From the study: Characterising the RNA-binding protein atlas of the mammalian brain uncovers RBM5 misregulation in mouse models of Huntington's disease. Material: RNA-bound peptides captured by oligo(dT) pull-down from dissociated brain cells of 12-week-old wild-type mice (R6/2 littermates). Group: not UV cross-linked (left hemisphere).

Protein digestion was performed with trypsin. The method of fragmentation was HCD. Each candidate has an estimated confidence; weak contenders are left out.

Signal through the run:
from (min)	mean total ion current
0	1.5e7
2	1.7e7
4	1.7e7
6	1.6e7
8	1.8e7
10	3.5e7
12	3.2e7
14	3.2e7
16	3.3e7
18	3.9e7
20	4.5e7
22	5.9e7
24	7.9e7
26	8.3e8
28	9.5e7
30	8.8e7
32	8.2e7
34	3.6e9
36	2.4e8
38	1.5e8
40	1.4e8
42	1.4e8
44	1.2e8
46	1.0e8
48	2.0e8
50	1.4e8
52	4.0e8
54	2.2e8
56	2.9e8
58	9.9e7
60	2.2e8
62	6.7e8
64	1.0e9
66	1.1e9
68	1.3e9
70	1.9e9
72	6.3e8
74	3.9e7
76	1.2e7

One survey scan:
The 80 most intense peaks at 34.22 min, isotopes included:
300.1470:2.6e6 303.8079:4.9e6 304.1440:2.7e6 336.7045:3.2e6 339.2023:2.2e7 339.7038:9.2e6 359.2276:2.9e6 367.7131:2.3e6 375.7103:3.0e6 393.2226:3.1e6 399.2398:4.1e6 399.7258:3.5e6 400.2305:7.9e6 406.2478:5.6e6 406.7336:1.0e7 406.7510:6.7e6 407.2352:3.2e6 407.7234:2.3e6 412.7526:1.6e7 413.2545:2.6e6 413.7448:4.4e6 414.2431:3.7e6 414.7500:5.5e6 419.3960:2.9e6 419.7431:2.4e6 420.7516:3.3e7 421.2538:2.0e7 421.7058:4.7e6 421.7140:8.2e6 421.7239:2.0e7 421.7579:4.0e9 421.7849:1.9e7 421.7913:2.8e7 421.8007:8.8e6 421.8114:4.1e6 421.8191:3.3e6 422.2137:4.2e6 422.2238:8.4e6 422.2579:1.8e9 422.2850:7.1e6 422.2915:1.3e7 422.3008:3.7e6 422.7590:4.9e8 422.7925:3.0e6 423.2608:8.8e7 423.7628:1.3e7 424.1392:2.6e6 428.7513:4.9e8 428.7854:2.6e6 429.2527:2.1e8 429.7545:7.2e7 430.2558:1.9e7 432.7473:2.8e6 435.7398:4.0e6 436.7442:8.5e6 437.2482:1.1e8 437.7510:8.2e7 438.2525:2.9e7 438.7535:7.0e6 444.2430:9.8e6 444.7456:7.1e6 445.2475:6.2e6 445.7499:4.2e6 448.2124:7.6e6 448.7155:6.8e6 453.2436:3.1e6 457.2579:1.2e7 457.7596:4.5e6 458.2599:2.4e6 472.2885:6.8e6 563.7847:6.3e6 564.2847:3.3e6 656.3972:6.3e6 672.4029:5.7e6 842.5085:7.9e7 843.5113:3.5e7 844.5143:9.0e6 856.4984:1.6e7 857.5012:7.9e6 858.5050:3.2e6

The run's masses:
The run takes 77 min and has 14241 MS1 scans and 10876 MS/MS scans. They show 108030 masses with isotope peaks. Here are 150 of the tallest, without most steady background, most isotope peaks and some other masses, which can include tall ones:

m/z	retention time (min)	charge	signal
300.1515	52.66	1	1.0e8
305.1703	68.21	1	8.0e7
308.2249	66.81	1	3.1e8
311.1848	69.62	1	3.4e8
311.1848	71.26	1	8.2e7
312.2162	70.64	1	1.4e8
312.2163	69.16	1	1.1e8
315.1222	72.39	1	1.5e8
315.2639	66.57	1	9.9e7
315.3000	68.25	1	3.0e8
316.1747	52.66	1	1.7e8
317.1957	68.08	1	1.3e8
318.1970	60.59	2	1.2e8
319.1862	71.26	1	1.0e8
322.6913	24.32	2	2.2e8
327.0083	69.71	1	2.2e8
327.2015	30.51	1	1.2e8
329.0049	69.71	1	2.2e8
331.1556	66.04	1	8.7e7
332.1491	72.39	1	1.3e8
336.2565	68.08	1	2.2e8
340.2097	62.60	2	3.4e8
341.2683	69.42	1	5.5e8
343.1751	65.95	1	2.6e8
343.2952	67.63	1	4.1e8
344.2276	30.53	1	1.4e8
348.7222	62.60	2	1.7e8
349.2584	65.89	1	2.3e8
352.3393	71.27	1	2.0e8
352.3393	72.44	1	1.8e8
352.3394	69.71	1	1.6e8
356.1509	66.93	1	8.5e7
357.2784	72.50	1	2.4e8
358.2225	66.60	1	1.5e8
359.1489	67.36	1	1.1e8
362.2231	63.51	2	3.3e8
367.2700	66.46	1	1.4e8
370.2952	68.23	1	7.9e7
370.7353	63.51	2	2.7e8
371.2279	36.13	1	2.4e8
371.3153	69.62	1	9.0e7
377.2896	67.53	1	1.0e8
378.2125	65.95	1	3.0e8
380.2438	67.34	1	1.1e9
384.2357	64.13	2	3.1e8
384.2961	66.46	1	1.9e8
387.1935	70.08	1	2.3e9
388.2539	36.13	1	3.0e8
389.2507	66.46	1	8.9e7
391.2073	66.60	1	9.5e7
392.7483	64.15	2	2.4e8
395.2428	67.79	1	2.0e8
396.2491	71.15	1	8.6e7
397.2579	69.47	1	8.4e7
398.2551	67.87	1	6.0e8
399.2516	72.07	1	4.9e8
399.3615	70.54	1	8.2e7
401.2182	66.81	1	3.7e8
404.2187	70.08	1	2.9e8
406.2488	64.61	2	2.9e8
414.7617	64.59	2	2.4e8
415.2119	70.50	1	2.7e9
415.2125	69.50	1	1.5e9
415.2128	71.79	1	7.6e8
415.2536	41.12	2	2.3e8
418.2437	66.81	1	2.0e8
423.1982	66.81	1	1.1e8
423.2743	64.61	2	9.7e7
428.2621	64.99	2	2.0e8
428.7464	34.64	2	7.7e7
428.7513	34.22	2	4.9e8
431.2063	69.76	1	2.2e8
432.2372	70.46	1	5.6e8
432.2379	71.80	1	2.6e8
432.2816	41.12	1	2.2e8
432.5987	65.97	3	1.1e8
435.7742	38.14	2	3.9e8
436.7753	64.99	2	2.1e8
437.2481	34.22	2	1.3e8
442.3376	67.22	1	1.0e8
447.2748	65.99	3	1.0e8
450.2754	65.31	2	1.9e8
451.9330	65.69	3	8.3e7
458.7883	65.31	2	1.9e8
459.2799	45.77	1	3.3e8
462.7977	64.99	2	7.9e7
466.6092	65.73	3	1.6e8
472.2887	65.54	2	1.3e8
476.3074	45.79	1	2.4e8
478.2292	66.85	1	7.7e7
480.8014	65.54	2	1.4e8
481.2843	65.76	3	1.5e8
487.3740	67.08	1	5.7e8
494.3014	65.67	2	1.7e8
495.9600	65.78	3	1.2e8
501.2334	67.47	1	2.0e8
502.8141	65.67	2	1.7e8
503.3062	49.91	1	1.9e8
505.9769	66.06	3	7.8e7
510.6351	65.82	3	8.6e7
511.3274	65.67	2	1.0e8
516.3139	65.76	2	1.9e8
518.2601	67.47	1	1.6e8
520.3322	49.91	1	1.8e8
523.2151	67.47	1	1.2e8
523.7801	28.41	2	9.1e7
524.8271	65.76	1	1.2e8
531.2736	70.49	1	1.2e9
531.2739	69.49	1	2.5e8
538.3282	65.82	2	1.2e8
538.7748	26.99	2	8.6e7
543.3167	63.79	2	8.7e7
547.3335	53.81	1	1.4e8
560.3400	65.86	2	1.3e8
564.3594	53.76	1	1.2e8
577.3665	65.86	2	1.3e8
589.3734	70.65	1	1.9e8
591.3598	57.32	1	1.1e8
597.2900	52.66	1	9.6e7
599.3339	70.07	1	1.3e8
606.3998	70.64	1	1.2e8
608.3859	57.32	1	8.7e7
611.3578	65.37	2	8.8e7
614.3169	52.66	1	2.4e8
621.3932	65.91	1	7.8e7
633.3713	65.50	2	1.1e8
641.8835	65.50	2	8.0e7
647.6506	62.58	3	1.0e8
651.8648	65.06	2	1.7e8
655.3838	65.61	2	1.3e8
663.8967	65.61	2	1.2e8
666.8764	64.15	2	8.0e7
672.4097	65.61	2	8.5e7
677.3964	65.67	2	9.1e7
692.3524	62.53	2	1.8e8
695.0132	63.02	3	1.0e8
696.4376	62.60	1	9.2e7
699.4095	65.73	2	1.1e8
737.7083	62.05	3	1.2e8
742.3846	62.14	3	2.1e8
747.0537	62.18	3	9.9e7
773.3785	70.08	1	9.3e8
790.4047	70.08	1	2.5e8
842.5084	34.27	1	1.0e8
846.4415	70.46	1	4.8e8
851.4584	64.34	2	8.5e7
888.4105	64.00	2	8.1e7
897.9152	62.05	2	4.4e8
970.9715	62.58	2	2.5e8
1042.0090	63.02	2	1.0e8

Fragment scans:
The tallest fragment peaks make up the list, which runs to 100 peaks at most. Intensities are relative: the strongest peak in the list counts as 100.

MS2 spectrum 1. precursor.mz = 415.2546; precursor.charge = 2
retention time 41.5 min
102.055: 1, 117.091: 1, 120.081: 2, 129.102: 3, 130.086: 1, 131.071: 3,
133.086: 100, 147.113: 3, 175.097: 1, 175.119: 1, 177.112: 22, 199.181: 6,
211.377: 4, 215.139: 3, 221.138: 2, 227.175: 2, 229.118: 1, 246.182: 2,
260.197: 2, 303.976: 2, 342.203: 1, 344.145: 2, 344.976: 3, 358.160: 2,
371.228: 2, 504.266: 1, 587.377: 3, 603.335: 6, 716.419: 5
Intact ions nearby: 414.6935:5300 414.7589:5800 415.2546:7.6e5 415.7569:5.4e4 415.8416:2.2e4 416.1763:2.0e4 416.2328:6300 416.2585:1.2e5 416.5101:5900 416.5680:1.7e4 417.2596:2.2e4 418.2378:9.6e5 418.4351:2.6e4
Possible sequences:
#1 LEDLIVK [uncertain]
#2 LLDELVK [uncertain]
#3 IIVDELK [outside chance]
Fragment ions (first sequence):
ion	m/z
y1	147.113
y2	246.182
y5	587.377
y6	716.419
b3	358.160
y1-H2O	129.102
y1-NH3	130.086
a2	215.139
E immonium	102.055

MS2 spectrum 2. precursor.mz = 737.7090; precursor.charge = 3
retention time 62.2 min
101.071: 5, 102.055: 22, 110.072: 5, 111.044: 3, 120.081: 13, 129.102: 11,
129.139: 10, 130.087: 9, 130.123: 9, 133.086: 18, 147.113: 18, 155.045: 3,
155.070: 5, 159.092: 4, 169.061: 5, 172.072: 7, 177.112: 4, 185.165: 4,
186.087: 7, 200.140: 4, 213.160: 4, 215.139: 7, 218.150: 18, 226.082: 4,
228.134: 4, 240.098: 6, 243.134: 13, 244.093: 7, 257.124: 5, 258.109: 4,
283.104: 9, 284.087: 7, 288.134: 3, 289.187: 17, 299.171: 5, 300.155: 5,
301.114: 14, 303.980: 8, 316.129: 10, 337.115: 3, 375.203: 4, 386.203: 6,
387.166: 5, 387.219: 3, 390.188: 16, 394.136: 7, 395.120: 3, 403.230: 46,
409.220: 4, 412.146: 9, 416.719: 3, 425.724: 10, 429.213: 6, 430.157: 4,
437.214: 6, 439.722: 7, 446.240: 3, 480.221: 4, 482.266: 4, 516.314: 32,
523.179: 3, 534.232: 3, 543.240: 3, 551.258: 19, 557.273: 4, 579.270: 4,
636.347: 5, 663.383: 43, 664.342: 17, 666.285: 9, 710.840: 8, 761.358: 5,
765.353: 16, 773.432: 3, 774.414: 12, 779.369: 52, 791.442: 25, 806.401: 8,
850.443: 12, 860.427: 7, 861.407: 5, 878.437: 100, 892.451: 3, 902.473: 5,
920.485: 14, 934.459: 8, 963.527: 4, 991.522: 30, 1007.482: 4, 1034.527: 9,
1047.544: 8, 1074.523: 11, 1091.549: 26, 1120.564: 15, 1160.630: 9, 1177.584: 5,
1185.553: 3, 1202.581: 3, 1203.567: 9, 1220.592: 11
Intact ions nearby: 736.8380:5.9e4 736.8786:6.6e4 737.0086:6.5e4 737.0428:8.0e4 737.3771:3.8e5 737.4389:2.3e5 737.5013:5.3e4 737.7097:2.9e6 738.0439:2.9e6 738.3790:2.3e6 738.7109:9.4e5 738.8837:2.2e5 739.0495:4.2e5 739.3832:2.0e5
Possible sequences:
#1 LGEHNIDVLEGNEQFINAAK [secure]
Fragment ions:
ion	m/z
y1	147.113
y2	218.150
y3	289.187
y4	403.230
y5	516.314
y6	663.383
y7	791.442
y8	920.485
y9	1034.527
y10	1091.549
y11	1220.592
b3	300.155
b4	437.214
b5	551.258
b6	664.342
b7	779.369
b7(2+)	390.188
b8	878.437
b8(2+)	439.722
b9	991.522
b10	1120.564
b11	1177.584
b13(2+)	710.840
y1-H2O	129.102
y1-NH3	130.087
y2-H2O	200.140
y4-NH3	386.203
y7-NH3	774.414
y8-H2O	902.473
y10-NH3	1074.523
y11-H2O	1202.581
y11-NH3	1203.567
b5-NH3	534.232
b7-H2O	761.358
b8-H2O	860.427
b8-NH3	861.407
a4	409.220
a6	636.347
a8	850.443
a9	963.527
internal GN	172.072
internal VL-CO	185.165
internal NA	186.087
internal VL	213.160
internal LE-CO	215.139
internal NE-H2O	226.082
internal NI	228.134
internal EQ-H2O	240.098
internal LE	243.134
internal NE	244.093
internal NAA	257.124
internal EQ	258.109
internal EGN-H2O	283.104
internal INA	299.171
internal EGN	301.114
internal FIN	375.203
internal EGNE	430.157
internal FINA	446.240
internal HNID	480.221
Q immonium	101.071
E immonium	102.055
H immonium	110.072
F immonium	120.081

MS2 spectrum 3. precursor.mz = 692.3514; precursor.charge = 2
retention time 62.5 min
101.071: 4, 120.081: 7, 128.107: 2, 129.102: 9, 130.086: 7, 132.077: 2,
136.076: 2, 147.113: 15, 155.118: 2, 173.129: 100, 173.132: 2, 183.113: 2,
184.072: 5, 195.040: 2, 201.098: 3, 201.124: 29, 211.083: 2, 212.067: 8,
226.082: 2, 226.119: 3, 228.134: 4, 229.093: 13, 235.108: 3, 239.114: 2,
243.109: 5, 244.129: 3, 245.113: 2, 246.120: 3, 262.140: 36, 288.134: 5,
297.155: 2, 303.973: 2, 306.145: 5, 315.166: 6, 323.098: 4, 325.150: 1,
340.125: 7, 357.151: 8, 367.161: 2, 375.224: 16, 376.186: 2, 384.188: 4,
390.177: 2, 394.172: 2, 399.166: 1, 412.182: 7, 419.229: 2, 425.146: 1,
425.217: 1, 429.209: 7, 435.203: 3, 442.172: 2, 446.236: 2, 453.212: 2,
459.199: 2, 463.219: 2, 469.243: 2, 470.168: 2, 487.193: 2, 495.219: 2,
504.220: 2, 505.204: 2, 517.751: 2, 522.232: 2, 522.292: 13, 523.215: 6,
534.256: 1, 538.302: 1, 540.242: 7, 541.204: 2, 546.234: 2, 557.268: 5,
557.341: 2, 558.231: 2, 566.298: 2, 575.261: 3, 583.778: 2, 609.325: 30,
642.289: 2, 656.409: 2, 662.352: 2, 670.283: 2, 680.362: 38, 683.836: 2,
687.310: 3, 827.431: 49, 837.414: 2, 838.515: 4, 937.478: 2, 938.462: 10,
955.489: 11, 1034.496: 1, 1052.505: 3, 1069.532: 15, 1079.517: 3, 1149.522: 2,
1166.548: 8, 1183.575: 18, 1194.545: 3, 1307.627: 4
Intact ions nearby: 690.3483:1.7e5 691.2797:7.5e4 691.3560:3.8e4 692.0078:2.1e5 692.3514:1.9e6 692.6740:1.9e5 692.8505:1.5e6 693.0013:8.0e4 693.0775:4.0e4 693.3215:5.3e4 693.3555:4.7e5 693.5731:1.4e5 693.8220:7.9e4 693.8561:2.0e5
Possible sequences:
#1 SLNNQFASFIDK [secure]
Fragment ions:
ion	m/z
y1	147.113
y2	262.140
y3	375.224
y4	522.292
y5	609.325
y6	680.362
y7	827.431
y8	955.489
y9	1069.532
y10	1183.575
b2	201.124
b3	315.166
b4	429.209
b5	557.268
y1-H2O	129.102
y1-NH3	130.086
y2-H2O	244.129
y2-NH3	245.113
y6-H2O	662.352
y8-H2O	937.478
y8-NH3	938.462
y8-H2O(2+)	469.243
y9-NH3	1052.505
y10-NH3	1166.548
y10-NH3(2+)	583.778
b2-H2O	183.113
b3-H2O	297.155
b4-NH3	412.182
b5-NH3	540.242
b6-NH3	687.310
a2	173.129
parent-NH3(2+)	683.836
internal NN-CO	201.098
internal LN	228.134
internal NN	229.093
internal SF	235.108
internal NQ	243.109
internal FAS-H2O	288.134
internal FAS	306.145
internal NNQ	357.151
internal FID	376.186
internal NQF	390.177
internal ASFI	419.229
internal FASF	453.212
internal SFID	463.219
internal NNQF	504.220
Q immonium	101.071
F immonium	120.081

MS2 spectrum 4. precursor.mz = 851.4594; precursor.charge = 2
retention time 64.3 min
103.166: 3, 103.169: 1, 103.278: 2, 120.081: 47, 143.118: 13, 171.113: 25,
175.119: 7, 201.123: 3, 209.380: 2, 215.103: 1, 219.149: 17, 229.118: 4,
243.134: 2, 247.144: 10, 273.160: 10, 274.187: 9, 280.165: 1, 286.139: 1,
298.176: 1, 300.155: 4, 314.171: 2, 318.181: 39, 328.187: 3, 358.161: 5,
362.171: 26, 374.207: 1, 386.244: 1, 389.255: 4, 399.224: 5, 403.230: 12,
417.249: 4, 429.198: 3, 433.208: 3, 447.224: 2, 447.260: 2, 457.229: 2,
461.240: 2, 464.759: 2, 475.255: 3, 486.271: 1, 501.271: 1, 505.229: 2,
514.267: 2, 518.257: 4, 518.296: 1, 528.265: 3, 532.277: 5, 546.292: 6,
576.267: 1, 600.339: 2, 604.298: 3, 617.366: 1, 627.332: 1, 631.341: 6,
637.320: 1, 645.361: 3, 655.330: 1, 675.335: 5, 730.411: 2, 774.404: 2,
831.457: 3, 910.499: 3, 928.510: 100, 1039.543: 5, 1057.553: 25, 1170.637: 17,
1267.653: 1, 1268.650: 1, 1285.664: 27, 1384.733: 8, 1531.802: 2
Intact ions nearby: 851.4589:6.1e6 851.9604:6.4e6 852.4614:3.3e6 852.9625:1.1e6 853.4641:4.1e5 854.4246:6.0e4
Possible sequences:
#1 AVFVDLEPTVIDEVR [secure]
Fragment ions:
ion	m/z
y1	175.119
y2	274.187
y3	403.230
y4	518.257
y5	631.341
y6	730.411
y7	831.457
y8	928.510
y8(2+)	464.759
y9	1057.553
y10	1170.637
y11	1285.664
y12	1384.733
y13	1531.802
b2	171.113
b3	318.181
b4	417.249
b5	532.277
b6	645.361
b7	774.404
y8-H2O	910.499
y9-H2O	1039.543
y11-H2O	1267.653
b5-H2O	514.267
a2	143.118
a4	389.255
a6	617.366
internal TV	201.123
internal VD	215.103
internal VF-CO	219.149
internal DL	229.118
internal LE	243.134
internal VF	247.144
internal PTV-H2O	280.165
internal PTV	298.176
internal VDL	328.187
internal DLE	358.161
internal FVD	362.171
internal VDLE	457.229
internal VFVD	461.240
internal FVDL	475.255
internal PTVIDE	655.330
F immonium	120.081
y11-H2O M+1	1268.650

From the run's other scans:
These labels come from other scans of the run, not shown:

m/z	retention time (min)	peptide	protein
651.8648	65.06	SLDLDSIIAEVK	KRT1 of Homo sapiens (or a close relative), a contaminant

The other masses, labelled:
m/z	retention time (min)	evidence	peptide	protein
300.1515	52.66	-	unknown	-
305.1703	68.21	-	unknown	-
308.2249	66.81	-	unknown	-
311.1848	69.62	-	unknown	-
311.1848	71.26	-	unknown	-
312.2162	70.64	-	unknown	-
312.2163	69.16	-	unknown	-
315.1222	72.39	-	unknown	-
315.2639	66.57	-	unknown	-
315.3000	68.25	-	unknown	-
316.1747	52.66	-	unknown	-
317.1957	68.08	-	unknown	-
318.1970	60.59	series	likely an ethoxylated polymer, in a series with steps of C2H4O	-
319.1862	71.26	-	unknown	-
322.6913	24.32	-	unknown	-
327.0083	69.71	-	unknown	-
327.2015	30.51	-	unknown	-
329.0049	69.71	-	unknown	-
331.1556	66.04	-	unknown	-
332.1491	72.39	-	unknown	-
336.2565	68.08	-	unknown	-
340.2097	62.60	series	likely an ethoxylated polymer, in a series with steps of C2H4O	-
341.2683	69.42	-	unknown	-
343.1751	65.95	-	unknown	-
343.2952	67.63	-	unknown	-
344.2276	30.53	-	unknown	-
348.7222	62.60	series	likely an ethoxylated polymer, in a series with steps of C2H4O	-
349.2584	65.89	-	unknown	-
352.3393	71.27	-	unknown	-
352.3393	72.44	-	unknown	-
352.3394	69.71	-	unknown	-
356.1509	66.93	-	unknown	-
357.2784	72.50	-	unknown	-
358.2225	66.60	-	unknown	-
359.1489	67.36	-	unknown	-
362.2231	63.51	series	likely an ethoxylated polymer, in a series with steps of C2H4O	-
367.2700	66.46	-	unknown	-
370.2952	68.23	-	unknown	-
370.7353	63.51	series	likely an ethoxylated polymer, in a series with steps of C2H4O	-
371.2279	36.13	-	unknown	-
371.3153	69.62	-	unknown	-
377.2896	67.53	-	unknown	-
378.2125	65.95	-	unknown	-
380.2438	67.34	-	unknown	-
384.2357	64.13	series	likely an ethoxylated polymer, in a series with steps of C2H4O	-
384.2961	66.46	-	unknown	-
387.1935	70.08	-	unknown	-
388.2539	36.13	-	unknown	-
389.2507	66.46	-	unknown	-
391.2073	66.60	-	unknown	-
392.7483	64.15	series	likely an ethoxylated polymer, in a series with steps of C2H4O	-
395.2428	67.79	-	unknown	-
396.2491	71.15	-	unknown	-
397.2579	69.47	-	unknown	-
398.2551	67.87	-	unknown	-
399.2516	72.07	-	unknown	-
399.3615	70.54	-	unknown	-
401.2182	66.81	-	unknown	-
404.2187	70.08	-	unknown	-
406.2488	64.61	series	likely an ethoxylated polymer, in a series with steps of C2H4O	-
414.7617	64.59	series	likely an ethoxylated polymer, in a series with steps of C2H4O	-
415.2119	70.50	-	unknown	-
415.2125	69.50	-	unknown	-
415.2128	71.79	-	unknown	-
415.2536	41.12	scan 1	LEDLIVK (only a guess)	Acat1, if the peptide is right
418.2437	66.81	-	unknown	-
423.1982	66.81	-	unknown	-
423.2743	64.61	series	likely an ethoxylated polymer, in a series with steps of C2H4O	-
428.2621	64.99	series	likely an ethoxylated polymer, in a series with steps of C2H4O	-
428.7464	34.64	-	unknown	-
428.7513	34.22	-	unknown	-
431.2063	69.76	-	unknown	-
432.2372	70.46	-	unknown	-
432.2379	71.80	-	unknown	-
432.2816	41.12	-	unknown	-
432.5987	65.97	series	likely an ethoxylated polymer, in a series with steps of C2H4O	-
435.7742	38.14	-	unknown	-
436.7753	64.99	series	likely an ethoxylated polymer, in a series with steps of C2H4O	-
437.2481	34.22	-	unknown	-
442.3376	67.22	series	likely an ethoxylated polymer, in a series with steps of C2H4O	-
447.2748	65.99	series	likely an ethoxylated polymer, in a series with steps of C2H4O	-
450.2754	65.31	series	likely an ethoxylated polymer, in a series with steps of C2H4O	-
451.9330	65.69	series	likely an ethoxylated polymer, in a series with steps of C2H4O	-
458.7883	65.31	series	likely an ethoxylated polymer, in a series with steps of C2H4O	-
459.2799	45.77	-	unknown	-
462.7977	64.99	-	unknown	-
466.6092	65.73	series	likely an ethoxylated polymer, in a series with steps of C2H4O	-
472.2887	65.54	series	likely an ethoxylated polymer, in a series with steps of C2H4O	-
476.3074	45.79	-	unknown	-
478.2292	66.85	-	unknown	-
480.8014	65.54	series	likely an ethoxylated polymer, in a series with steps of C2H4O	-
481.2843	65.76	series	likely an ethoxylated polymer, in a series with steps of C2H4O	-
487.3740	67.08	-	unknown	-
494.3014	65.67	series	likely an ethoxylated polymer, in a series with steps of C2H4O	-
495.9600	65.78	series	likely an ethoxylated polymer, in a series with steps of C2H4O	-
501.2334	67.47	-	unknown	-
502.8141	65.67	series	likely an ethoxylated polymer, in a series with steps of C2H4O	-
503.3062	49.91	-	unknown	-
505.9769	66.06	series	likely an ethoxylated polymer, in a series with steps of C2H4O	-
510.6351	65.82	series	likely an ethoxylated polymer, in a series with steps of C2H4O	-
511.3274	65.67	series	likely an ethoxylated polymer, in a series with steps of C2H4O	-
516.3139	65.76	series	likely an ethoxylated polymer, in a series with steps of C2H4O	-
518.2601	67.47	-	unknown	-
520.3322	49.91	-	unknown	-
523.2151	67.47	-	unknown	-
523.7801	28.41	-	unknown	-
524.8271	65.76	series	likely an ethoxylated polymer, in a series with steps of C2H4O	-
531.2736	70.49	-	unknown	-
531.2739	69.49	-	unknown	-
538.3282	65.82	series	likely an ethoxylated polymer, in a series with steps of C2H4O	-
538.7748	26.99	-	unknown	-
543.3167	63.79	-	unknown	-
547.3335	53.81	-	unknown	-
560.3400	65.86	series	likely an ethoxylated polymer, in a series with steps of C2H4O	-
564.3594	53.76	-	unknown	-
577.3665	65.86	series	likely an ethoxylated polymer, in a series with steps of C2H4O	-
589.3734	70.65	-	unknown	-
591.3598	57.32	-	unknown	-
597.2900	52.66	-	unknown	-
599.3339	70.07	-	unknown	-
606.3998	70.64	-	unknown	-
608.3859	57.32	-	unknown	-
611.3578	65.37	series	likely an ethoxylated polymer, in a series with steps of C2H4O	-
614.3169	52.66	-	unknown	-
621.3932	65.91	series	likely an ethoxylated polymer, in a series with steps of C2H4O	-
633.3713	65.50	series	likely an ethoxylated polymer, in a series with steps of C2H4O	-
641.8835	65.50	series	likely an ethoxylated polymer, in a series with steps of C2H4O	-
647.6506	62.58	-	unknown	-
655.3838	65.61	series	likely an ethoxylated polymer, in a series with steps of C2H4O	-
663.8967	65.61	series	likely an ethoxylated polymer, in a series with steps of C2H4O	-
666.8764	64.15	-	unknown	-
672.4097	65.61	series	likely an ethoxylated polymer, in a series with steps of C2H4O	-
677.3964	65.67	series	likely an ethoxylated polymer, in a series with steps of C2H4O	-
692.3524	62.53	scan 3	SLNNQFASFIDK	KRT1 of Homo sapiens (or a close relative), a contaminant
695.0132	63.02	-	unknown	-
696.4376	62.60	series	likely an ethoxylated polymer, in a series with steps of C2H4O	-
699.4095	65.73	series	likely an ethoxylated polymer, in a series with steps of C2H4O	-
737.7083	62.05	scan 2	LGEHNIDVLEGNEQFINAAK	Trypsin (P00761) of Sus scrofa, a contaminant
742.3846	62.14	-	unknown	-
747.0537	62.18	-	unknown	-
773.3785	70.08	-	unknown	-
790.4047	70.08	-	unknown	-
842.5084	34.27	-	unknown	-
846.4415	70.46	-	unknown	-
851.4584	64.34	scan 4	AVFVDLEPTVIDEVR	Tuba1a (or a close relative)
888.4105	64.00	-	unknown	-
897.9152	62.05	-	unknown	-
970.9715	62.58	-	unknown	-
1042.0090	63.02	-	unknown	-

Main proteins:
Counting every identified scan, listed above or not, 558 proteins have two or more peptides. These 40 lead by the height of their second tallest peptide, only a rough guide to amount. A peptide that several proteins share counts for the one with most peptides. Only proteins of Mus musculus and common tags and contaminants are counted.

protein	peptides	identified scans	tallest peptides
Trypsin (P00761, Sus scrofa), a common contaminant	25	112	4.3e9 2.7e9 1.2e8
Keratin, type II cytoskeletal 1 (KRT1, P04264, Homo sapiens), a common contaminant	43	82	1.8e8 1.7e8 6.1e7
Actin, cytoplasmic 2 (Actg1, P63260) (or a close relative)	22	44	1.4e8 4.6e7 4.3e7
Keratin, type I cytoskeletal 10 (KRT10, P13645, Homo sapiens), a common contaminant	29	64	8.7e7 4.0e7 3.4e7
trypsin (Try10, Q792Z1)	2	2	4.7e7 4.0e7
Keratin, type I cytoskeletal 9 (KRT9, P35527, Homo sapiens), a common contaminant	23	41	5.2e7 3.9e7 9.1e6
ADP/ATP translocase 1 (Slc25a4, P48962)	15	23	3.9e7 3.9e7 4.8e6
Tubulin alpha-1A chain (Tuba1a, P68369) (or a close relative)	20	34	8.5e7 3.3e7 2.1e7
ATP synthase F(1) complex catalytic subunit beta, mitochondrial (Atp5f1b, P56480)	17	41	9.3e7 2.7e7 2.0e7
Malate dehydrogenase, mitochondrial (Mdh2, P08249)	15	21	2.8e7 2.4e7 6.5e6
Albumin (ALB, P02769, Bos taurus), a common contaminant	30	73	6.1e7 2.2e7 1.7e7
Histone H2B type 1-C/E/G (H2bc4, Q6ZWY9) (or a close relative)	5	9	2.6e7 2.1e7 4.1e6
Keratin, type II cytoskeletal 2 epidermal (KRT2, P35908, Homo sapiens), a common contaminant	30	48	4.8e7 1.7e7 1.6e7
Hemoglobin subunit beta-1 (Hbb-b1, P02088)	12	31	2.8e7 1.6e7 1.5e7
Tubulin beta-5 chain (Tubb5, P99024)	3	11	2.1e7 1.5e7 2.8e6
Glyceraldehyde-3-phosphate dehydrogenase (Gapdh, P16858)	10	23	3.8e7 1.4e7 6.0e6
Creatine kinase B-type (Ckb, Q04447)	14	21	1.4e7 1.2e7 9.8e6
Histone H3.3 (H3-3a, P84244) (or a close relative)	4	14	1.7e8 1.2e7 5.6e6
Tubulin beta-4A chain (Tubb4a, Q9D6F9)	15	39	2.9e7 1.1e7 9.0e6
Parvalbumin alpha (Pvalb, P32848)	8	11	1.5e7 1.1e7 5.4e6
Clathrin heavy chain 1 (Cltc, Q68FD5)	28	38	1.0e7 9.9e6 7.6e6
Histone H2A type 1-B (H2ac4, C0HKE1) (or a close relative)	3	9	4.9e7 9.9e6 7.7e5
Isoform 4 of Myelin basic protein (Mbp, P04370-4)	7	15	2.2e7 9.4e6 6.9e6
Dynamin-1 (Dnm1, P39053)	19	28	1.2e7 8.6e6 2.8e6
Myosin light chain 1/3, skeletal muscle isoform (Myl1, P05977)	10	13	1.9e7 8.6e6 2.7e6
Spectrin alpha chain, non-erythrocytic 1 (Sptan1, P16546)	36	44	1.3e7 8.3e6 5.7e6
Creatine kinase M-type (Ckm, P07310)	10	18	1.4e7 8.3e6 8.0e6
Hemoglobin subunit alpha (Hba, P01942)	5	9	2.1e7 7.5e6 5.0e6
Electrogenic aspartate/glutamate antiporter SLC25A12, mitochondrial (Slc25a12, Q8BH59)	8	13	1.0e7 7.3e6 6.2e6
Non-selective voltage-gated ion channel VDAC1 (Vdac1, Q60932)	6	7	2.6e7 6.9e6 2.7e6
Spectrin beta chain, non-erythrocytic 1 (Sptbn1, Q62261)	32	44	2.0e7 6.5e6 2.8e6
Myosin-4 (Myh4, Q5SX39)	73	101	9.1e6 6.3e6 5.7e6
ADP/ATP translocase 2 (Slc25a5, P51881)	5	9	1.4e7 6.1e6 1.1e6
ATP synthase F(1) complex subunit alpha, mitochondrial (Atp5f1a, Q03265)	17	22	7.0e6 5.7e6 5.4e6
Protein phosphatase 3 catalytic subunit alpha (Ppp3ca, P63328)	6	9	1.0e7 5.6e6 3.1e6
Tubulin alpha-4A chain (Tuba4a, P68368)	3	4	1.1e7 5.2e6 4.1e5
Endophilin-A1 (Sh3gl2, Q62420)	4	6	5.9e6 5.0e6 1.6e5
Heat shock cognate 71 kDa protein (Hspa8, P63017)	16	21	7.5e6 4.9e6 3.5e6
Actin, alpha skeletal muscle (Acta1, P68134)	4	9	6.2e6 4.7e6 1.9e6
Myelin proteolipid protein (Plp1, P60202)	4	5	5.4e6 4.7e6 2.5e6